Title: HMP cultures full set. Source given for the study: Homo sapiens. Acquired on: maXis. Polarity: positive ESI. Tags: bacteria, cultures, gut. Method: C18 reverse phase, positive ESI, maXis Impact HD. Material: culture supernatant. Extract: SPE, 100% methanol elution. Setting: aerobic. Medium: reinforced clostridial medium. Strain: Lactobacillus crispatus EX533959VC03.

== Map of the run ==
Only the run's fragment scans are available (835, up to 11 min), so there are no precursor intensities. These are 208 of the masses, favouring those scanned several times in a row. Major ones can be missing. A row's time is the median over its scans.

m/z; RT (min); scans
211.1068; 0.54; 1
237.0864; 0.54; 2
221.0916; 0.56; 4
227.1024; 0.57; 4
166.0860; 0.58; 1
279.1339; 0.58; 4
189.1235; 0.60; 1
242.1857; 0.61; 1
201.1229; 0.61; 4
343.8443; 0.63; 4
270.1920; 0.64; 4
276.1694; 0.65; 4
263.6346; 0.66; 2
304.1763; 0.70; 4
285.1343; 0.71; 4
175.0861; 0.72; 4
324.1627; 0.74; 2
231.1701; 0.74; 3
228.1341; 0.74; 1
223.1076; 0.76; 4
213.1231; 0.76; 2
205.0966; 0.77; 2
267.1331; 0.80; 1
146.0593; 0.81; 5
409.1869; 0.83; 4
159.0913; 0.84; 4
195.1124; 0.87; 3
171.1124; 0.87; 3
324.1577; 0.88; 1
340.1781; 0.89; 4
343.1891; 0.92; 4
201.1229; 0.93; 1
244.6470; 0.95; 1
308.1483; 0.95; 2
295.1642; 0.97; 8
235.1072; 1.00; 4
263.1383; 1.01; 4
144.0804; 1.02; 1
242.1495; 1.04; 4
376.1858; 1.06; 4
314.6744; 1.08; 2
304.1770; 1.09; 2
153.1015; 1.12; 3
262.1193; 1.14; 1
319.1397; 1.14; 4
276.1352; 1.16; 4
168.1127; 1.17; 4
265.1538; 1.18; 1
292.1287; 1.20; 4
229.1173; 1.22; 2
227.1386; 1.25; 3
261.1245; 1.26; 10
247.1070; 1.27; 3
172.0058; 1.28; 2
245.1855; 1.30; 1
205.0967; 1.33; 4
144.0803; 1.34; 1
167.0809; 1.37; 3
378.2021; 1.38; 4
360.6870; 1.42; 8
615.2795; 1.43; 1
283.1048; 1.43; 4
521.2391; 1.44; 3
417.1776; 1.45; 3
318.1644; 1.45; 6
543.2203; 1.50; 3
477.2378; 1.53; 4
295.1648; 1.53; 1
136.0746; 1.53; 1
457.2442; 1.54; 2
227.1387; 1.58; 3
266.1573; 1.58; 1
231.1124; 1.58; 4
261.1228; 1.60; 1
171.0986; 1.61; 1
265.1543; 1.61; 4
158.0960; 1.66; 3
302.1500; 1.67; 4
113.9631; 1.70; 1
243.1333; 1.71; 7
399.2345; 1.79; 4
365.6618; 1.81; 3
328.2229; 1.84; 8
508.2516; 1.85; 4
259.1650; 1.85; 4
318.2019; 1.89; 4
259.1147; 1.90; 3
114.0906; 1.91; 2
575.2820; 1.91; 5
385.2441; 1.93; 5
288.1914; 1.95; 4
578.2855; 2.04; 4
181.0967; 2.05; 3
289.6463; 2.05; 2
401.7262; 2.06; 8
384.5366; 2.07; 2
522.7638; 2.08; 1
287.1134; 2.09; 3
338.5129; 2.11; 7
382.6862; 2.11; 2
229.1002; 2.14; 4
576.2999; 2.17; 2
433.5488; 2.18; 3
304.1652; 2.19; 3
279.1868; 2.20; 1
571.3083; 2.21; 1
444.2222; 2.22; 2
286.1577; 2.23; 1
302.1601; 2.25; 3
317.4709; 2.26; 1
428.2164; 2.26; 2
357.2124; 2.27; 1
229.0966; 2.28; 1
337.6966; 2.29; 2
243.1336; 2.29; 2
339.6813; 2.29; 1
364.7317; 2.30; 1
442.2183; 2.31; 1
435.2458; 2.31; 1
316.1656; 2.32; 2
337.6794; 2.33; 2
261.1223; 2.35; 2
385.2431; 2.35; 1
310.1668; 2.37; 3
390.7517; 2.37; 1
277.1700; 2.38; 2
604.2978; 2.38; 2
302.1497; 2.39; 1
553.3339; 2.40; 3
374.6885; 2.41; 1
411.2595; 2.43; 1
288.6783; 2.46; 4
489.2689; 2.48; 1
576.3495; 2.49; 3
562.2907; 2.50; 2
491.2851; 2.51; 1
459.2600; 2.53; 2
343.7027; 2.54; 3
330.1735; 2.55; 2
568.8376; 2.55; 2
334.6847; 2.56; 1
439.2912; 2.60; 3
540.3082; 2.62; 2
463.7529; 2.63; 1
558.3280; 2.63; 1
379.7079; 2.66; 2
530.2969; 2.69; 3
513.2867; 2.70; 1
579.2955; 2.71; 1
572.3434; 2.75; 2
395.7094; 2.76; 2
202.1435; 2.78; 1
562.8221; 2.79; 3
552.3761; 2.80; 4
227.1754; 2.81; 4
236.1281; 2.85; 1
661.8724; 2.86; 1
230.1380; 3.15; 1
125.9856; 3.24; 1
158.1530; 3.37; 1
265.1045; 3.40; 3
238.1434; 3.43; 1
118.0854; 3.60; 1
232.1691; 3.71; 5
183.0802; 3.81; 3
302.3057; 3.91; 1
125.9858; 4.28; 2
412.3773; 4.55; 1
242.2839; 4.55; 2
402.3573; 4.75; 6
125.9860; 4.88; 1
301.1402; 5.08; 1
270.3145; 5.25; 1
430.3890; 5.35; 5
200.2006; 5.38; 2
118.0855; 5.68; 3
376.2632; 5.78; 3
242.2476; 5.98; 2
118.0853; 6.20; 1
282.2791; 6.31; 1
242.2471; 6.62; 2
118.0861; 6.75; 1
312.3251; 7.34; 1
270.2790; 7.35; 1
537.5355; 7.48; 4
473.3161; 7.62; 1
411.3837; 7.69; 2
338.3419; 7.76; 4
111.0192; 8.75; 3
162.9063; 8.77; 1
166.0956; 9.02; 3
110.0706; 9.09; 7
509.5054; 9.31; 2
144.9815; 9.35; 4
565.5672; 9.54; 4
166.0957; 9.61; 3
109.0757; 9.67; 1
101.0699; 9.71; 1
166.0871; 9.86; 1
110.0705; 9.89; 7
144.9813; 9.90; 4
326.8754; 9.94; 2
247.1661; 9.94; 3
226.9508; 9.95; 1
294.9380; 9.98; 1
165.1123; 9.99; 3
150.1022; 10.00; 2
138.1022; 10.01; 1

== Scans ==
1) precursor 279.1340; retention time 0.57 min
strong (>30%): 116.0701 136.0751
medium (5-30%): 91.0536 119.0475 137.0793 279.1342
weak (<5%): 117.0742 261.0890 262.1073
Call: C14H18N2O4, seen as [M+H]+. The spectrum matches tyrosyl-proline, NC(Cc1ccc(O)cc1)C(=O)N1CCCC1C(=O)O (MSI level 2). Class: Organic acids and derivatives > Carboxylic acids and derivatives.
Annotated peaks: 91.0536 C7H7+ benzyl/tropylium; 116.0701 C5H10NO2+ from *N1CCCC1C(=O)O; 136.0751 C8H10NO+ tyrosine immonium; 262.1073 C14H16NO4+ (NH3 lost); 279.1342 C14H19N2O4+ (precursor)

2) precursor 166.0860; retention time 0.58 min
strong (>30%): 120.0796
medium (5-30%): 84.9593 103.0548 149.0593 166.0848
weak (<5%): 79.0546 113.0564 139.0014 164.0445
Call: [M+H]+ of C9H11NO2; probably Phenylalanine, NC(Cc1ccccc1)C(=O)O or a near isomer. Likely class: Carboxylic acids and derivatives.
Annotated peaks: 103.0548 C8H7+ (CH5NO2 lost); 149.0593 C9H9O2+ (NH3 lost); 166.0848 C9H12NO2+ (precursor)
Chance of each structure for C9H11NO2 [M+H]+: Phenylalanine, NC(Cc1ccccc1)C(=O)O: 0.45; none of these: 0.55

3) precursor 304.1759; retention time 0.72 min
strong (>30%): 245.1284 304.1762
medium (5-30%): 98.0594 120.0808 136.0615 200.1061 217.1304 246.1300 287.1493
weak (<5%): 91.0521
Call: [M+H]+ of C15H21N5O2; probably N=C(N)NCCCC1NC(=O)C(Cc2ccccc2)NC1=O or a near isomer. Likely class: Carboxylic acids and derivatives.
Annotated peaks: 98.0594 C5H8NO+; 136.0615 C5H6N5+; 200.1061 C13H14NO+; 217.1304 C11H15N5+•; 245.1284 C14H17N2O2+ (CH5N3 lost); 287.1493 C15H19N4O2+ (NH3 lost); 304.1762 C15H22N5O2+ (precursor)

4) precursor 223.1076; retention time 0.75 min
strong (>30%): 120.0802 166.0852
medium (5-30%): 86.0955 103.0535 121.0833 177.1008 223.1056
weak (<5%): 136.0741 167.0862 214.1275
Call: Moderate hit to Glycyl-L-phenylalanine, NCC(=O)NC(Cc1ccccc1)C(=O)O; C11H14N2O3 as [M+H]+. The formula is firmer than the structure. Belongs to Organic acids and derivatives / Carboxylic acids and derivatives.
Annotated peaks: 103.0535 C8H7+; 166.0852 C9H12NO2+ (C2H3NO lost); 177.1008 C10H13N2O+ (CH2O2 lost); 223.1056 C11H15N2O3+ (precursor)

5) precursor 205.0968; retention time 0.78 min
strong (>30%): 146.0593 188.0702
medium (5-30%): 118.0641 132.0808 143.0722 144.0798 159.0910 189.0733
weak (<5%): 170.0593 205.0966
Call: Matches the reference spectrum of Tryptophan. Formula C11H12N2O2, ion [M+H]+, structure NC(Cc1c[nH]c2ccccc12)C(=O)O. The isomer O=C(O)CNCc1c[nH]c2ccccc12 fits about as well. Belongs to Organoheterocyclic compounds / Indoles and derivatives.
Annotated peaks: 118.0641 C8H8N+ (C3H5NO2 lost); 132.0808 C9H10N+ (C2H3NO2 lost); 144.0798 C10H10N+ (CH3NO2 lost); 146.0593 C9H8NO+ (C2H5NO lost); 159.0910 C10H11N2+ (CH2O2 lost); 170.0593 C11H8NO+ (H2O + NH3 lost); 188.0702 C11H10NO2+ (NH3 lost); 205.0966 C11H13N2O2+ (precursor)

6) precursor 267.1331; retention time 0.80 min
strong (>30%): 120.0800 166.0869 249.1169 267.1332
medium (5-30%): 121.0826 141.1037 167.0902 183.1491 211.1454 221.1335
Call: [M+H]+ of C13H18N2O4; a weak lead is H-Thr-Phe-OH, CC(O)C(N)C(=O)NC(Cc1ccccc1)C(=O)O or something close to it. Likely class: Carboxylic acids and derivatives.
Annotated peaks: 166.0869 C9H12NO2+; 183.1491 C10H19N2O+ (C3O3 lost); 267.1332 C13H19N2O4+ (precursor)
Chance of each structure for C13H18N2O4 [M+H]+: H-Thr-Phe-OH, CC(O)C(N)C(=O)NC(Cc1ccccc1)C(=O)O: 0.21; none of these: 0.79

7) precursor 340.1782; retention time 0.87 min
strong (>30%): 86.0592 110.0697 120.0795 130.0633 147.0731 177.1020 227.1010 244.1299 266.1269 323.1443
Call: [M+H]+ of C18H21N5O2; best candidate, uncertain: Alogliptin, Cn1c(=O)cc(N2CCCC(N)C2)n(Cc2ccccc2C#N)c1=O. This scan alone may not settle the call.
Annotated peaks: 86.0592 C4H8NO+; 177.1020 C10H13N2O+; 244.1299 C13H16N4O+•; 266.1269 C16H16N3O+ (C2H6N2O lost)
Chance of each structure for C18H21N5O2 [M+H]+: Alogliptin, Cn1c(=O)cc(N2CCCC(N)C2)n(Cc2ccccc2C#N)c1=O: 0.55; none of these: 0.45

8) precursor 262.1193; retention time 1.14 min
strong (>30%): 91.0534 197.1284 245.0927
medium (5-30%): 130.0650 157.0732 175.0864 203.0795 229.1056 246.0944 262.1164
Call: [M+H]+ of C13H15N3O3; a weak lead is Glycyl-tryptophan, NCC(=O)NC(Cc1c[nH]c2ccccc12)C(=O)O or something close to it. Likely class: Carboxylic acids and derivatives. This scan alone may not settle the call.
Annotated peaks: 91.0534 C7H7+; 130.0650 C9H8N+; 175.0864 C10H11N2O+ (C3H5NO2 lost); 203.0795 C11H11N2O2+ (C2H5NO lost); 245.0927 C13H13N2O3+ (NH3 lost); 262.1164 C13H16N3O3+ (precursor)

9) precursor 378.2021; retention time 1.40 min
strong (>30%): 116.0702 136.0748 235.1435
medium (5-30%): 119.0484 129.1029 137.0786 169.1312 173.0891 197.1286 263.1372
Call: [M+H]+ of C19H27N3O5; a weak lead is Tyr-Val-Pro, CC(C)C(NC(=O)C(N)Cc1ccc(O)cc1)C(=O)N1CCCC1C(=O)O or something close to it. Likely class: Carboxylic acids and derivatives.
Annotated peaks: 116.0702 C5H10NO2+; 119.0484 C8H7O+; 129.1029 C6H13N2O+; 136.0748 C8H10NO+; 197.1286 C10H17N2O2+; 235.1435 C13H19N2O2+; 263.1372 C14H19N2O3+

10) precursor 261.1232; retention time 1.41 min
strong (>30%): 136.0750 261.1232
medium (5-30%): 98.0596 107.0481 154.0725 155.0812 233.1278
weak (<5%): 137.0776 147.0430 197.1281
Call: [M+H]+ of C14H16N2O3. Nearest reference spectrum cyclo(tyrosyl-prolyl), O=C1C(Cc2ccc(O)cc2)N=C(O)C2CCCN12; the fit is partial, so an isomer is as likely. Compound class: Carboxylic acids and derivatives.
Annotated peaks: 98.0596 C5H8NO+; 107.0481 C7H7O+; 136.0750 C8H10NO+; 147.0430 C9H7O2+; 154.0725 C7H10N2O2+•; 155.0812 C7H11N2O2+; 233.1278 C13H17N2O2+ (CO lost); 261.1232 C14H17N2O3+ (precursor)

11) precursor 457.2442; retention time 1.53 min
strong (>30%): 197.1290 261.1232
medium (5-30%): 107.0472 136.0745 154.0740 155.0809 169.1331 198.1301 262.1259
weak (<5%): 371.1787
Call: [M+H]+ of C24H32N4O5; a weak lead is Mabetailiamide, CC(C)C1NC(=O)C2CCCN2C(=O)C(Cc2ccc(O)cc2)NC(=O)C2CCCN2C1=O or something close to it. Likely class: Carboxylic acids and derivatives.
Annotated peaks: 136.0745 C8H10NO+; 154.0740 C7H10N2O2+•; 155.0809 C7H11N2O2+; 169.1331 C9H17N2O+; 197.1290 C10H17N2O2+; 261.1232 C14H17N2O3+

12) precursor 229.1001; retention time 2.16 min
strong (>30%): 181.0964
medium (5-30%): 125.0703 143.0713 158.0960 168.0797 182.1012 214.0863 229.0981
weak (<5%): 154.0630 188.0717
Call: [M+H]+ of C10H16N2O2S; a weak lead is cyclo(methionylpropyl), CSCCC1NC(=O)C2CCCN2C1=O or something close to it. Likely class: Carboxylic acids and derivatives.
Annotated peaks: 125.0703 C6H9N2O+; 181.0964 C9H13N2O2+ (CH4S lost); 229.0981 C10H17N2O2S+ (precursor)

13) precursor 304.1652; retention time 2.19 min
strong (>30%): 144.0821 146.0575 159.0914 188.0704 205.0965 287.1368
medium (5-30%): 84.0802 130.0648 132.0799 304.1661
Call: [M+H]+ of C16H21N3O3; a weak lead is tryptophylvaline, CC(C)C(NC(=O)C(N)Cc1c[nH]c2ccccc12)C(=O)O or something close to it. Likely class: Carboxylic acids and derivatives.
Annotated peaks: 84.0802 C5H10N+; 130.0648 C9H8N+; 132.0799 C9H10N+; 159.0914 C10H11N2+; 188.0704 C11H10NO2+; 205.0965 C11H13N2O2+ (C5H9NO lost); 287.1368 C16H19N2O3+ (NH3 lost); 304.1661 C16H22N3O3+ (precursor)

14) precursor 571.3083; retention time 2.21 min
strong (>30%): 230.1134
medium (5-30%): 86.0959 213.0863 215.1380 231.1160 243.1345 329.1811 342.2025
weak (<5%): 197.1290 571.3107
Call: [M+H]+ of C25H42N6O9; a weak lead is CCC(C)C(NC(=O)C(N)CCC(=O)O)C(=O)NC(C(=O)N1CCCC1C(=O)NC(CC(N)=O)C(=O)O)C(C)C or something close to it.
Annotated peaks: 86.0959 C5H12N+; 215.1380 C10H19N2O3+; 230.1134 C9H16N3O4+; 342.2025 C16H28N3O5+; 571.3107 C25H43N6O9+ (precursor)
Chance of each structure for C25H42N6O9 [M+H]+: CCC(C)C(NC(=O)C(N)CCC(=O)O)C(=O)NC(C(=O)N1CCCC1C(=O)NC(CC(N)=O)C(=O)O)C(C)C: 0.13; none of these: 0.87

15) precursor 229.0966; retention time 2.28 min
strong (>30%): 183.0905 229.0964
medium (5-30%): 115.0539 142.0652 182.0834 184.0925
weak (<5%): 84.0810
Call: [M+H]+ of C13H12N2O2, probably CC1=NC(C(=O)O)Cc2c1[nH]c1ccccc21.
Annotated peaks: 115.0539 C9H7+; 142.0652 C10H8N+ (C3H5NO2 lost); 183.0905 C12H11N2+ (CH2O2 lost); 229.0964 C13H13N2O2+ (precursor)
Chance of each structure for C13H12N2O2 [M+H]+: CC1=NC(C(=O)O)Cc2c1[nH]c1ccccc21: 0.71; none of these: 0.29

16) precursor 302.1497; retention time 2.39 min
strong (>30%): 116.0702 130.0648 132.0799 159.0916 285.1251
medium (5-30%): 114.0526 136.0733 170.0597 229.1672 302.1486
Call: [M+H]+ of C16H19N3O3; a weak lead is trp-pro, NC(Cc1c[nH]c2ccccc12)C(=O)N1CCCC1C(=O)O or something close to it. Likely class: Carboxylic acids and derivatives.
Annotated peaks: 116.0702 C5H10NO2+; 130.0648 C9H8N+; 132.0799 C9H10N+; 159.0916 C10H11N2+; 170.0597 C11H8NO+; 302.1486 C16H20N3O3+ (precursor)
Chance of each structure for C16H19N3O3 [M+H]+: trp-pro, NC(Cc1c[nH]c2ccccc12)C(=O)N1CCCC1C(=O)O: 0.43; NC(Cc1cc2ccccc2[nH]1)C(=O)N1CCCC1C(=O)O: 0.04; none of these: 0.53

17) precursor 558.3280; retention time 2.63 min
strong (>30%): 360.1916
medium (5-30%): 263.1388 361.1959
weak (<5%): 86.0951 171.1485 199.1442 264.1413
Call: [M+H]+ of C29H43N5O6; probably CC(C)C(N)C(=O)NC(C(=O)N1CCCC1C(=O)N1CCCC1C(=O)NC(Cc1ccccc1)C(=O)O)C(C)C or a near isomer. Likely class: Polypeptides.
Annotated peaks: 171.1485 C9H19N2O+; 263.1388 C14H19N2O3+; 360.1916 C19H26N3O4+

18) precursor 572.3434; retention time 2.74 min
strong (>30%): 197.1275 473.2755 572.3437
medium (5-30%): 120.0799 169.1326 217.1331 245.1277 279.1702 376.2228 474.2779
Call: [M+H]+ of C30H45N5O6; a weak lead is CC(C)CC(NC(=O)C(Cc1ccccc1)NC(=O)C1CCCN1C(=O)C1CCCN1C(=O)C(N)C(C)C)C(=O)O or something close to it. Likely class: Polypeptides.
Annotated peaks: 169.1326 C9H17N2O+; 197.1275 C10H17N2O2+; 217.1331 C13H17N2O+; 245.1277 C14H17N2O2+; 279.1702 C15H23N2O3+; 376.2228 C20H30N3O4+; 473.2755 C25H37N4O5+ (C5H9NO lost); 572.3437 C30H46N5O6+ (precursor)

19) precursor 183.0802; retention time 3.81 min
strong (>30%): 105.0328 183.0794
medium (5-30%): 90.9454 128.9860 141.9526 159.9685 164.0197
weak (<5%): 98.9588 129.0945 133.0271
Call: [M+H]+ of C13H10O; best candidate, uncertain: Benzophenone, O=C(c1ccccc1)c1ccccc1.
Annotated peaks: 105.0328 C7H5O+ (C6H6 lost); 183.0794 C13H11O+ (precursor)
Chance of each structure for C13H10O [M+H]+: Benzophenone, O=C(c1ccccc1)c1ccccc1: 0.57; Atractylodin, CC=CC#CC#CC=Cc1ccco1: 0.05; none of these: 0.38

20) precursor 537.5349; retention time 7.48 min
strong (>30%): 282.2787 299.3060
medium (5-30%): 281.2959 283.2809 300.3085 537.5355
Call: [M+H]+ of C34H68N2O2; a weak lead is N-[2-(hexadecanoylamino)ethyl]hexadecanamide, CCCCCCCCCCCCCCCC(=O)NCCNC(=O)CCCCCCCCCCCCCCC or something close to it. Likely class: Fatty Acyls.
Annotated peaks: 281.2959 C18H37N2+; 282.2787 C18H36NO+; 299.3060 C18H39N2O+; 537.5355 C34H69N2O2+ (precursor)

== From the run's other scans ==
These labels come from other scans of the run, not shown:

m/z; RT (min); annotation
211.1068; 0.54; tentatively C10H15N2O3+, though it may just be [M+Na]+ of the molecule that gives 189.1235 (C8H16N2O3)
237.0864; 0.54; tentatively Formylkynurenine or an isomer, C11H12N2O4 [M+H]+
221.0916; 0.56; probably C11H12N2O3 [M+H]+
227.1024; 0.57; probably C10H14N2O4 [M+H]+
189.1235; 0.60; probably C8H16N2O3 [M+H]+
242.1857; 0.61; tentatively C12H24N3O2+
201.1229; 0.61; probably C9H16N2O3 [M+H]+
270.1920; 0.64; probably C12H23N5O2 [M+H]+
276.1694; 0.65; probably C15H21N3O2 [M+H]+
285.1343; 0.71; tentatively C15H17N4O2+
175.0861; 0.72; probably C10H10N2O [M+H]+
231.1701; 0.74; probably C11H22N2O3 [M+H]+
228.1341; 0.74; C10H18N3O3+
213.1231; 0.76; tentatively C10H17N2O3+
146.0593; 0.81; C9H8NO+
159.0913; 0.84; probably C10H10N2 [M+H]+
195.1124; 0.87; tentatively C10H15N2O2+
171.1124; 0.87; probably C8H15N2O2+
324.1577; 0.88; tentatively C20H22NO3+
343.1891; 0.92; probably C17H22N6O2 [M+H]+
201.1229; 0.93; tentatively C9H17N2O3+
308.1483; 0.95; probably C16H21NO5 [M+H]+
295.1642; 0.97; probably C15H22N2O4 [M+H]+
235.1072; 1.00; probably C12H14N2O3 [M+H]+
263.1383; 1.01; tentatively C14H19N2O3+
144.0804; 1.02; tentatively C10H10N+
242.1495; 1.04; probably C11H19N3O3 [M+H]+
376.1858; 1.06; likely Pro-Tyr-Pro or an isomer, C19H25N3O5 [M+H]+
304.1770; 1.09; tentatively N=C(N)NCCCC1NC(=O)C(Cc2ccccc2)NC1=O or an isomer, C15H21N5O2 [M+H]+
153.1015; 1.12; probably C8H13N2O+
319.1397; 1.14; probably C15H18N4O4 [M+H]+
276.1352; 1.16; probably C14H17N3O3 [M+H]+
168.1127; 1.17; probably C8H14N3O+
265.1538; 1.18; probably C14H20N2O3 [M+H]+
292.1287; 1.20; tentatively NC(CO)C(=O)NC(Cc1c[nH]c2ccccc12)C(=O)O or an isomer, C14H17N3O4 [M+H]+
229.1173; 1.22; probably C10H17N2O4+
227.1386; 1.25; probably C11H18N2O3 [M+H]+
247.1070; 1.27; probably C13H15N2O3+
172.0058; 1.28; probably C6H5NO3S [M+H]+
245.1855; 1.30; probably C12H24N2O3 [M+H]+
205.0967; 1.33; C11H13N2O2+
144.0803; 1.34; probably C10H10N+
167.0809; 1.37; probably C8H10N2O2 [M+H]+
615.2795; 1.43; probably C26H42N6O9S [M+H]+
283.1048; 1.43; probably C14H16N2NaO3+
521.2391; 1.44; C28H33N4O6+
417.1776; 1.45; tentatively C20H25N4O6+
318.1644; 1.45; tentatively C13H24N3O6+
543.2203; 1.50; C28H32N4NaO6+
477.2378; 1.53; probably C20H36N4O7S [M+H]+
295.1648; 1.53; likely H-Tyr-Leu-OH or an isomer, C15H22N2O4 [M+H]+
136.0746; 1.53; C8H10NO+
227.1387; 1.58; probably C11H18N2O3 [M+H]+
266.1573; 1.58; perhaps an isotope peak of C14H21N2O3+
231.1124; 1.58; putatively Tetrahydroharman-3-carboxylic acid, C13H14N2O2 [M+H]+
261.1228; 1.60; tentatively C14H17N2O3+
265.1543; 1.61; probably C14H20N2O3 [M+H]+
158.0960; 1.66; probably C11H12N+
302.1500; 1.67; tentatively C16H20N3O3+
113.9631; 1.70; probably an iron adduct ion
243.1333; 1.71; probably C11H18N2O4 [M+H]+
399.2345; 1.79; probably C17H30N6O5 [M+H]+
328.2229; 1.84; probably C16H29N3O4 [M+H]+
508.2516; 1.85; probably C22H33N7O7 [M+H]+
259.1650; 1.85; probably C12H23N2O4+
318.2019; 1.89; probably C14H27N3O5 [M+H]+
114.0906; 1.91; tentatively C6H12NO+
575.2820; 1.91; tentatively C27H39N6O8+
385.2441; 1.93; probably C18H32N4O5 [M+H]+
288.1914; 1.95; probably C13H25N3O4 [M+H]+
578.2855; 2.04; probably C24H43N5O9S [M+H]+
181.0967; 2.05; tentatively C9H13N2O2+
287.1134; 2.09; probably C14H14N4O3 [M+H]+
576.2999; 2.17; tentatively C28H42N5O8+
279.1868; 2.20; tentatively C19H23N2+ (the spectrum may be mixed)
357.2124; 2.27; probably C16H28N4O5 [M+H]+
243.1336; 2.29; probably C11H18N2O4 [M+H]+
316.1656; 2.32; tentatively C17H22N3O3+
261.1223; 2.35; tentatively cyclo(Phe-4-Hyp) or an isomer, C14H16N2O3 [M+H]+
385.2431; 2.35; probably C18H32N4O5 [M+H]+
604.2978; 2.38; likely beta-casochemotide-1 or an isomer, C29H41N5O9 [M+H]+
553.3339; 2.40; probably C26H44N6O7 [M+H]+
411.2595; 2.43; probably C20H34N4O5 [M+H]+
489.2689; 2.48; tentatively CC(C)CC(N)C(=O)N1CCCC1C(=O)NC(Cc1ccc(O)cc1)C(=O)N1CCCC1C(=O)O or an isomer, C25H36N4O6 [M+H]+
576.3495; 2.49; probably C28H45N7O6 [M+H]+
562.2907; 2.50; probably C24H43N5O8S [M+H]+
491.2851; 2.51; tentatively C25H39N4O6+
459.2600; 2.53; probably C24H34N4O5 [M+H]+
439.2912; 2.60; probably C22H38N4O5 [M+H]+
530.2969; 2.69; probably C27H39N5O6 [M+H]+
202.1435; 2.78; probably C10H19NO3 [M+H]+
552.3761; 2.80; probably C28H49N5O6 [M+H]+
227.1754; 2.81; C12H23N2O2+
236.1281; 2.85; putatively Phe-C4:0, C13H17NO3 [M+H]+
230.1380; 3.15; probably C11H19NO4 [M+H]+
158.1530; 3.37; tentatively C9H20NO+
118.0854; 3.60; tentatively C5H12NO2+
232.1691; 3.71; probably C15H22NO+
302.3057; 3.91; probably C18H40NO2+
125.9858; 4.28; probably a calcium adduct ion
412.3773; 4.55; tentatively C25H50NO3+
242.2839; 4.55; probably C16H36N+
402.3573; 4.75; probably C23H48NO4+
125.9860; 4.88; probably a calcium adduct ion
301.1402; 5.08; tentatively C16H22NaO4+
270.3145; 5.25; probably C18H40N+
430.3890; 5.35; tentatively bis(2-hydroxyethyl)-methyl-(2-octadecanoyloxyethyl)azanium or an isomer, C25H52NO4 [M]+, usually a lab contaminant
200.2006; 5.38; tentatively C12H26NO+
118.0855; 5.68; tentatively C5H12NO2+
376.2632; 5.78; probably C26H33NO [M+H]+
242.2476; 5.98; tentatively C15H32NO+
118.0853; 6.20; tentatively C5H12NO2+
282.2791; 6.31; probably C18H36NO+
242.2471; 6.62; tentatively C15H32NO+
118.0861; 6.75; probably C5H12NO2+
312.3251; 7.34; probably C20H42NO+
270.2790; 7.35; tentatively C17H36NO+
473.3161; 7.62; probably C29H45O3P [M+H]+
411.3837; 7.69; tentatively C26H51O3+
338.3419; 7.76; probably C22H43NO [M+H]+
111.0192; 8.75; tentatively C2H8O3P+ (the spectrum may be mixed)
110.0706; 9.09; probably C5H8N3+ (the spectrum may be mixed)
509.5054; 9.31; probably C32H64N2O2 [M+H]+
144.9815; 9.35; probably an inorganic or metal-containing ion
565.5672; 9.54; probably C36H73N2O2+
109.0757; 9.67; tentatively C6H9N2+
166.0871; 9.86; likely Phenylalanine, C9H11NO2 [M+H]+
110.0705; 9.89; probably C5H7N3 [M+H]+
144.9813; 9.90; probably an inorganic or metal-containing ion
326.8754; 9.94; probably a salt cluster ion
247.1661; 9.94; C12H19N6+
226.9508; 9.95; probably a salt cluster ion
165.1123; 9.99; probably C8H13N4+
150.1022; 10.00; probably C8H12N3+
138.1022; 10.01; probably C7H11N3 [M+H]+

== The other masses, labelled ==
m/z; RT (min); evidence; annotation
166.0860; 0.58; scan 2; likely Phenylalanine or an isomer, C9H11NO2 [M+H]+
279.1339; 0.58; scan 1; putatively tyrosyl-proline, C14H18N2O4 [M+H]+
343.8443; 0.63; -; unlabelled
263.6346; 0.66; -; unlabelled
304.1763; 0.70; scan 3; likely N=C(N)NCCCC1NC(=O)C(Cc2ccccc2)NC1=O or an isomer, C15H21N5O2 [M+H]+
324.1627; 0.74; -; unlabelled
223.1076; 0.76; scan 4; tentatively Glycyl-L-phenylalanine or an isomer, C11H14N2O3 [M+H]+
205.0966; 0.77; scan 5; putatively Tryptophan or an isomer, C11H12N2O2 [M+H]+
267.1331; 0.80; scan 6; tentatively H-Thr-Phe-OH or an isomer, C13H18N2O4 [M+H]+
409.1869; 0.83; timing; probably [2M+H]+ of the molecule that gives 205.0966 (putatively Tryptophan or an isomer)
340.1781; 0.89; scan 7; tentatively Alogliptin, C18H21N5O2 [M+H]+
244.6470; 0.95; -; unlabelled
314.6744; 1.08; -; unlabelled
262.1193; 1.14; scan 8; tentatively Glycyl-tryptophan or an isomer, C13H15N3O3 [M+H]+
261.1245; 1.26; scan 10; tentatively cyclo(tyrosyl-prolyl) or an isomer, C14H16N2O3 [M+H]+
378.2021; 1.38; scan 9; tentatively Tyr-Val-Pro or an isomer, C19H27N3O5 [M+H]+
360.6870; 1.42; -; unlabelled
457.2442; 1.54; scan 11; tentatively Mabetailiamide or an isomer, C24H32N4O5 [M+H]+
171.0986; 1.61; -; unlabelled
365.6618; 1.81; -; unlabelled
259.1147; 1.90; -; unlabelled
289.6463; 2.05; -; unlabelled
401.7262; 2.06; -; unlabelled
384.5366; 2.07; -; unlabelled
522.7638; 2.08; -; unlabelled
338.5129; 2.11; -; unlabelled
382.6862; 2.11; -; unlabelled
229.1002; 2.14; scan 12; tentatively cyclo(methionylpropyl) or an isomer, C10H16N2O2S [M+H]+
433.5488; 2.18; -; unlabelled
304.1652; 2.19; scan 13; tentatively tryptophylvaline or an isomer, C16H21N3O3 [M+H]+
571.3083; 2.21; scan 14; tentatively CCC(C)C(NC(=O)C(N)CCC(=O)O)C(=O)NC(C(=O)N1CCCC1C(=O)NC(CC(N)=O)C(=O)O)C(C)C or an isomer, C25H42N6O9 [M+H]+
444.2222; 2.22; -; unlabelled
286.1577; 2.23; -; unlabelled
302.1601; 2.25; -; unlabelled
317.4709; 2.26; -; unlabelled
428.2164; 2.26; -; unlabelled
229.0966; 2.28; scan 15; likely CC1=NC(C(=O)O)Cc2c1[nH]c1ccccc21, C13H12N2O2 [M+H]+
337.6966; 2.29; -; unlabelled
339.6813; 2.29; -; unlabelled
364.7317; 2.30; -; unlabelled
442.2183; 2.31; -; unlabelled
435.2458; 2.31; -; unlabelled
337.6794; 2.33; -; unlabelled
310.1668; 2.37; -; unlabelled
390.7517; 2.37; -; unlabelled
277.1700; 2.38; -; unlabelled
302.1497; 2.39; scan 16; tentatively trp-pro or an isomer, C16H19N3O3 [M+H]+
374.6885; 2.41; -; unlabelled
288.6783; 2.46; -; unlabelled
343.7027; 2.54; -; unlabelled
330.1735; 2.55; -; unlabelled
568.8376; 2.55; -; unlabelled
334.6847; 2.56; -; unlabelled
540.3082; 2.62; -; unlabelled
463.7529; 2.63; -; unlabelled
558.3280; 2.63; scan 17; likely CC(C)C(N)C(=O)NC(C(=O)N1CCCC1C(=O)N1CCCC1C(=O)NC(Cc1ccccc1)C(=O)O)C(C)C or an isomer, C29H43N5O6 [M+H]+
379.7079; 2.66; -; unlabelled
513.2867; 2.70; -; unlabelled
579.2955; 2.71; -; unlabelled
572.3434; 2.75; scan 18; tentatively CC(C)CC(NC(=O)C(Cc1ccccc1)NC(=O)C1CCCN1C(=O)C1CCCN1C(=O)C(N)C(C)C)C(=O)O or an isomer, C30H45N5O6 [M+H]+
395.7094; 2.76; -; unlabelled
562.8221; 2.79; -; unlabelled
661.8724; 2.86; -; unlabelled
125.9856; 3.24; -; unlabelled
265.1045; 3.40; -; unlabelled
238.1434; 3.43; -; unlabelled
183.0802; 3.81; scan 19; tentatively Benzophenone, C13H10O [M+H]+, usually a lab contaminant
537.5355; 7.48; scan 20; tentatively N-[2-(hexadecanoylamino)ethyl]hexadecanamide or an isomer, C34H68N2O2 [M+H]+, usually a lab contaminant
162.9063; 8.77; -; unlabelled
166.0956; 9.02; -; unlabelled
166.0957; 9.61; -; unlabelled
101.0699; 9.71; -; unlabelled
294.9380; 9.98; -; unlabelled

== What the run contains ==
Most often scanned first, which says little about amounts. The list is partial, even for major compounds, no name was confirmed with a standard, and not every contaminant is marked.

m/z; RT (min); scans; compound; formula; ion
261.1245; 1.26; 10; tentatively cyclo(tyrosyl-prolyl) or an isomer; C14H16N2O3; [M+H]+
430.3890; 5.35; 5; tentatively bis(2-hydroxyethyl)-methyl-(2-octadecanoyloxyethyl)azanium or an isomer, usually a lab contaminant; C25H52NO4; [M]+
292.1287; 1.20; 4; tentatively NC(CO)C(=O)NC(Cc1c[nH]c2ccccc12)C(=O)O or an isomer; C14H17N3O4; [M+H]+
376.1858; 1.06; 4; likely Pro-Tyr-Pro or an isomer; C19H25N3O5; [M+H]+
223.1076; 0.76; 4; tentatively Glycyl-L-phenylalanine or an isomer; C11H14N2O3; [M+H]+
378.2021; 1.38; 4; tentatively Tyr-Val-Pro or an isomer; C19H27N3O5; [M+H]+
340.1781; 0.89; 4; tentatively Alogliptin; C18H21N5O2; [M+H]+
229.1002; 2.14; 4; tentatively cyclo(methionylpropyl) or an isomer; C10H16N2O2S; [M+H]+
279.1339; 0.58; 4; putatively tyrosyl-proline; C14H18N2O4; [M+H]+
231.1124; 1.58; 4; putatively Tetrahydroharman-3-carboxylic acid; C13H14N2O2; [M+H]+
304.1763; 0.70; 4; likely N=C(N)NCCCC1NC(=O)C(Cc2ccccc2)NC1=O or an isomer; C15H21N5O2; [M+H]+
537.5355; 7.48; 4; tentatively N-[2-(hexadecanoylamino)ethyl]hexadecanamide or an isomer, usually a lab contaminant; C34H68N2O2; [M+H]+
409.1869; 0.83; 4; putatively Tryptophan or an isomer; C11H12N2O2; probably [2M+H]+
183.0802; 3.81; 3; tentatively Benzophenone, usually a lab contaminant; C13H10O; [M+H]+
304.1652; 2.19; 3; tentatively tryptophylvaline or an isomer; C16H21N3O3; [M+H]+
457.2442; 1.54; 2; tentatively Mabetailiamide or an isomer; C24H32N4O5; [M+H]+
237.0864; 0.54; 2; tentatively Formylkynurenine or an isomer; C11H12N2O4; [M+H]+
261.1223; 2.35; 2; tentatively cyclo(Phe-4-Hyp) or an isomer; C14H16N2O3; [M+H]+
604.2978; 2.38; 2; likely beta-casochemotide-1 or an isomer; C29H41N5O9; [M+H]+
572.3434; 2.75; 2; tentatively CC(C)CC(NC(=O)C(Cc1ccccc1)NC(=O)C1CCCN1C(=O)C1CCCN1C(=O)C(N)C(C)C)C(=O)O or an isomer; C30H45N5O6; [M+H]+
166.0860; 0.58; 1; likely Phenylalanine or an isomer; C9H11NO2; [M+H]+
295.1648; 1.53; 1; likely H-Tyr-Leu-OH or an isomer; C15H22N2O4; [M+H]+
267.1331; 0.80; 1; tentatively H-Thr-Phe-OH or an isomer; C13H18N2O4; [M+H]+
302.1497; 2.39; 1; tentatively trp-pro or an isomer; C16H19N3O3; [M+H]+
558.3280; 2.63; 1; likely CC(C)C(N)C(=O)NC(C(=O)N1CCCC1C(=O)N1CCCC1C(=O)NC(Cc1ccccc1)C(=O)O)C(C)C or an isomer; C29H43N5O6; [M+H]+
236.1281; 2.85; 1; putatively Phe-C4:0; C13H17NO3; [M+H]+
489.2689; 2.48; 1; tentatively CC(C)CC(N)C(=O)N1CCCC1C(=O)NC(Cc1ccc(O)cc1)C(=O)N1CCCC1C(=O)O or an isomer; C25H36N4O6; [M+H]+
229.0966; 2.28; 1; likely CC1=NC(C(=O)O)Cc2c1[nH]c1ccccc21; C13H12N2O2; [M+H]+
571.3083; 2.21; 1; tentatively CCC(C)C(NC(=O)C(N)CCC(=O)O)C(=O)NC(C(=O)N1CCCC1C(=O)NC(CC(N)=O)C(=O)O)C(C)C or an isomer; C25H42N6O9; [M+H]+
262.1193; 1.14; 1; tentatively Glycyl-tryptophan or an isomer; C13H15N3O3; [M+H]+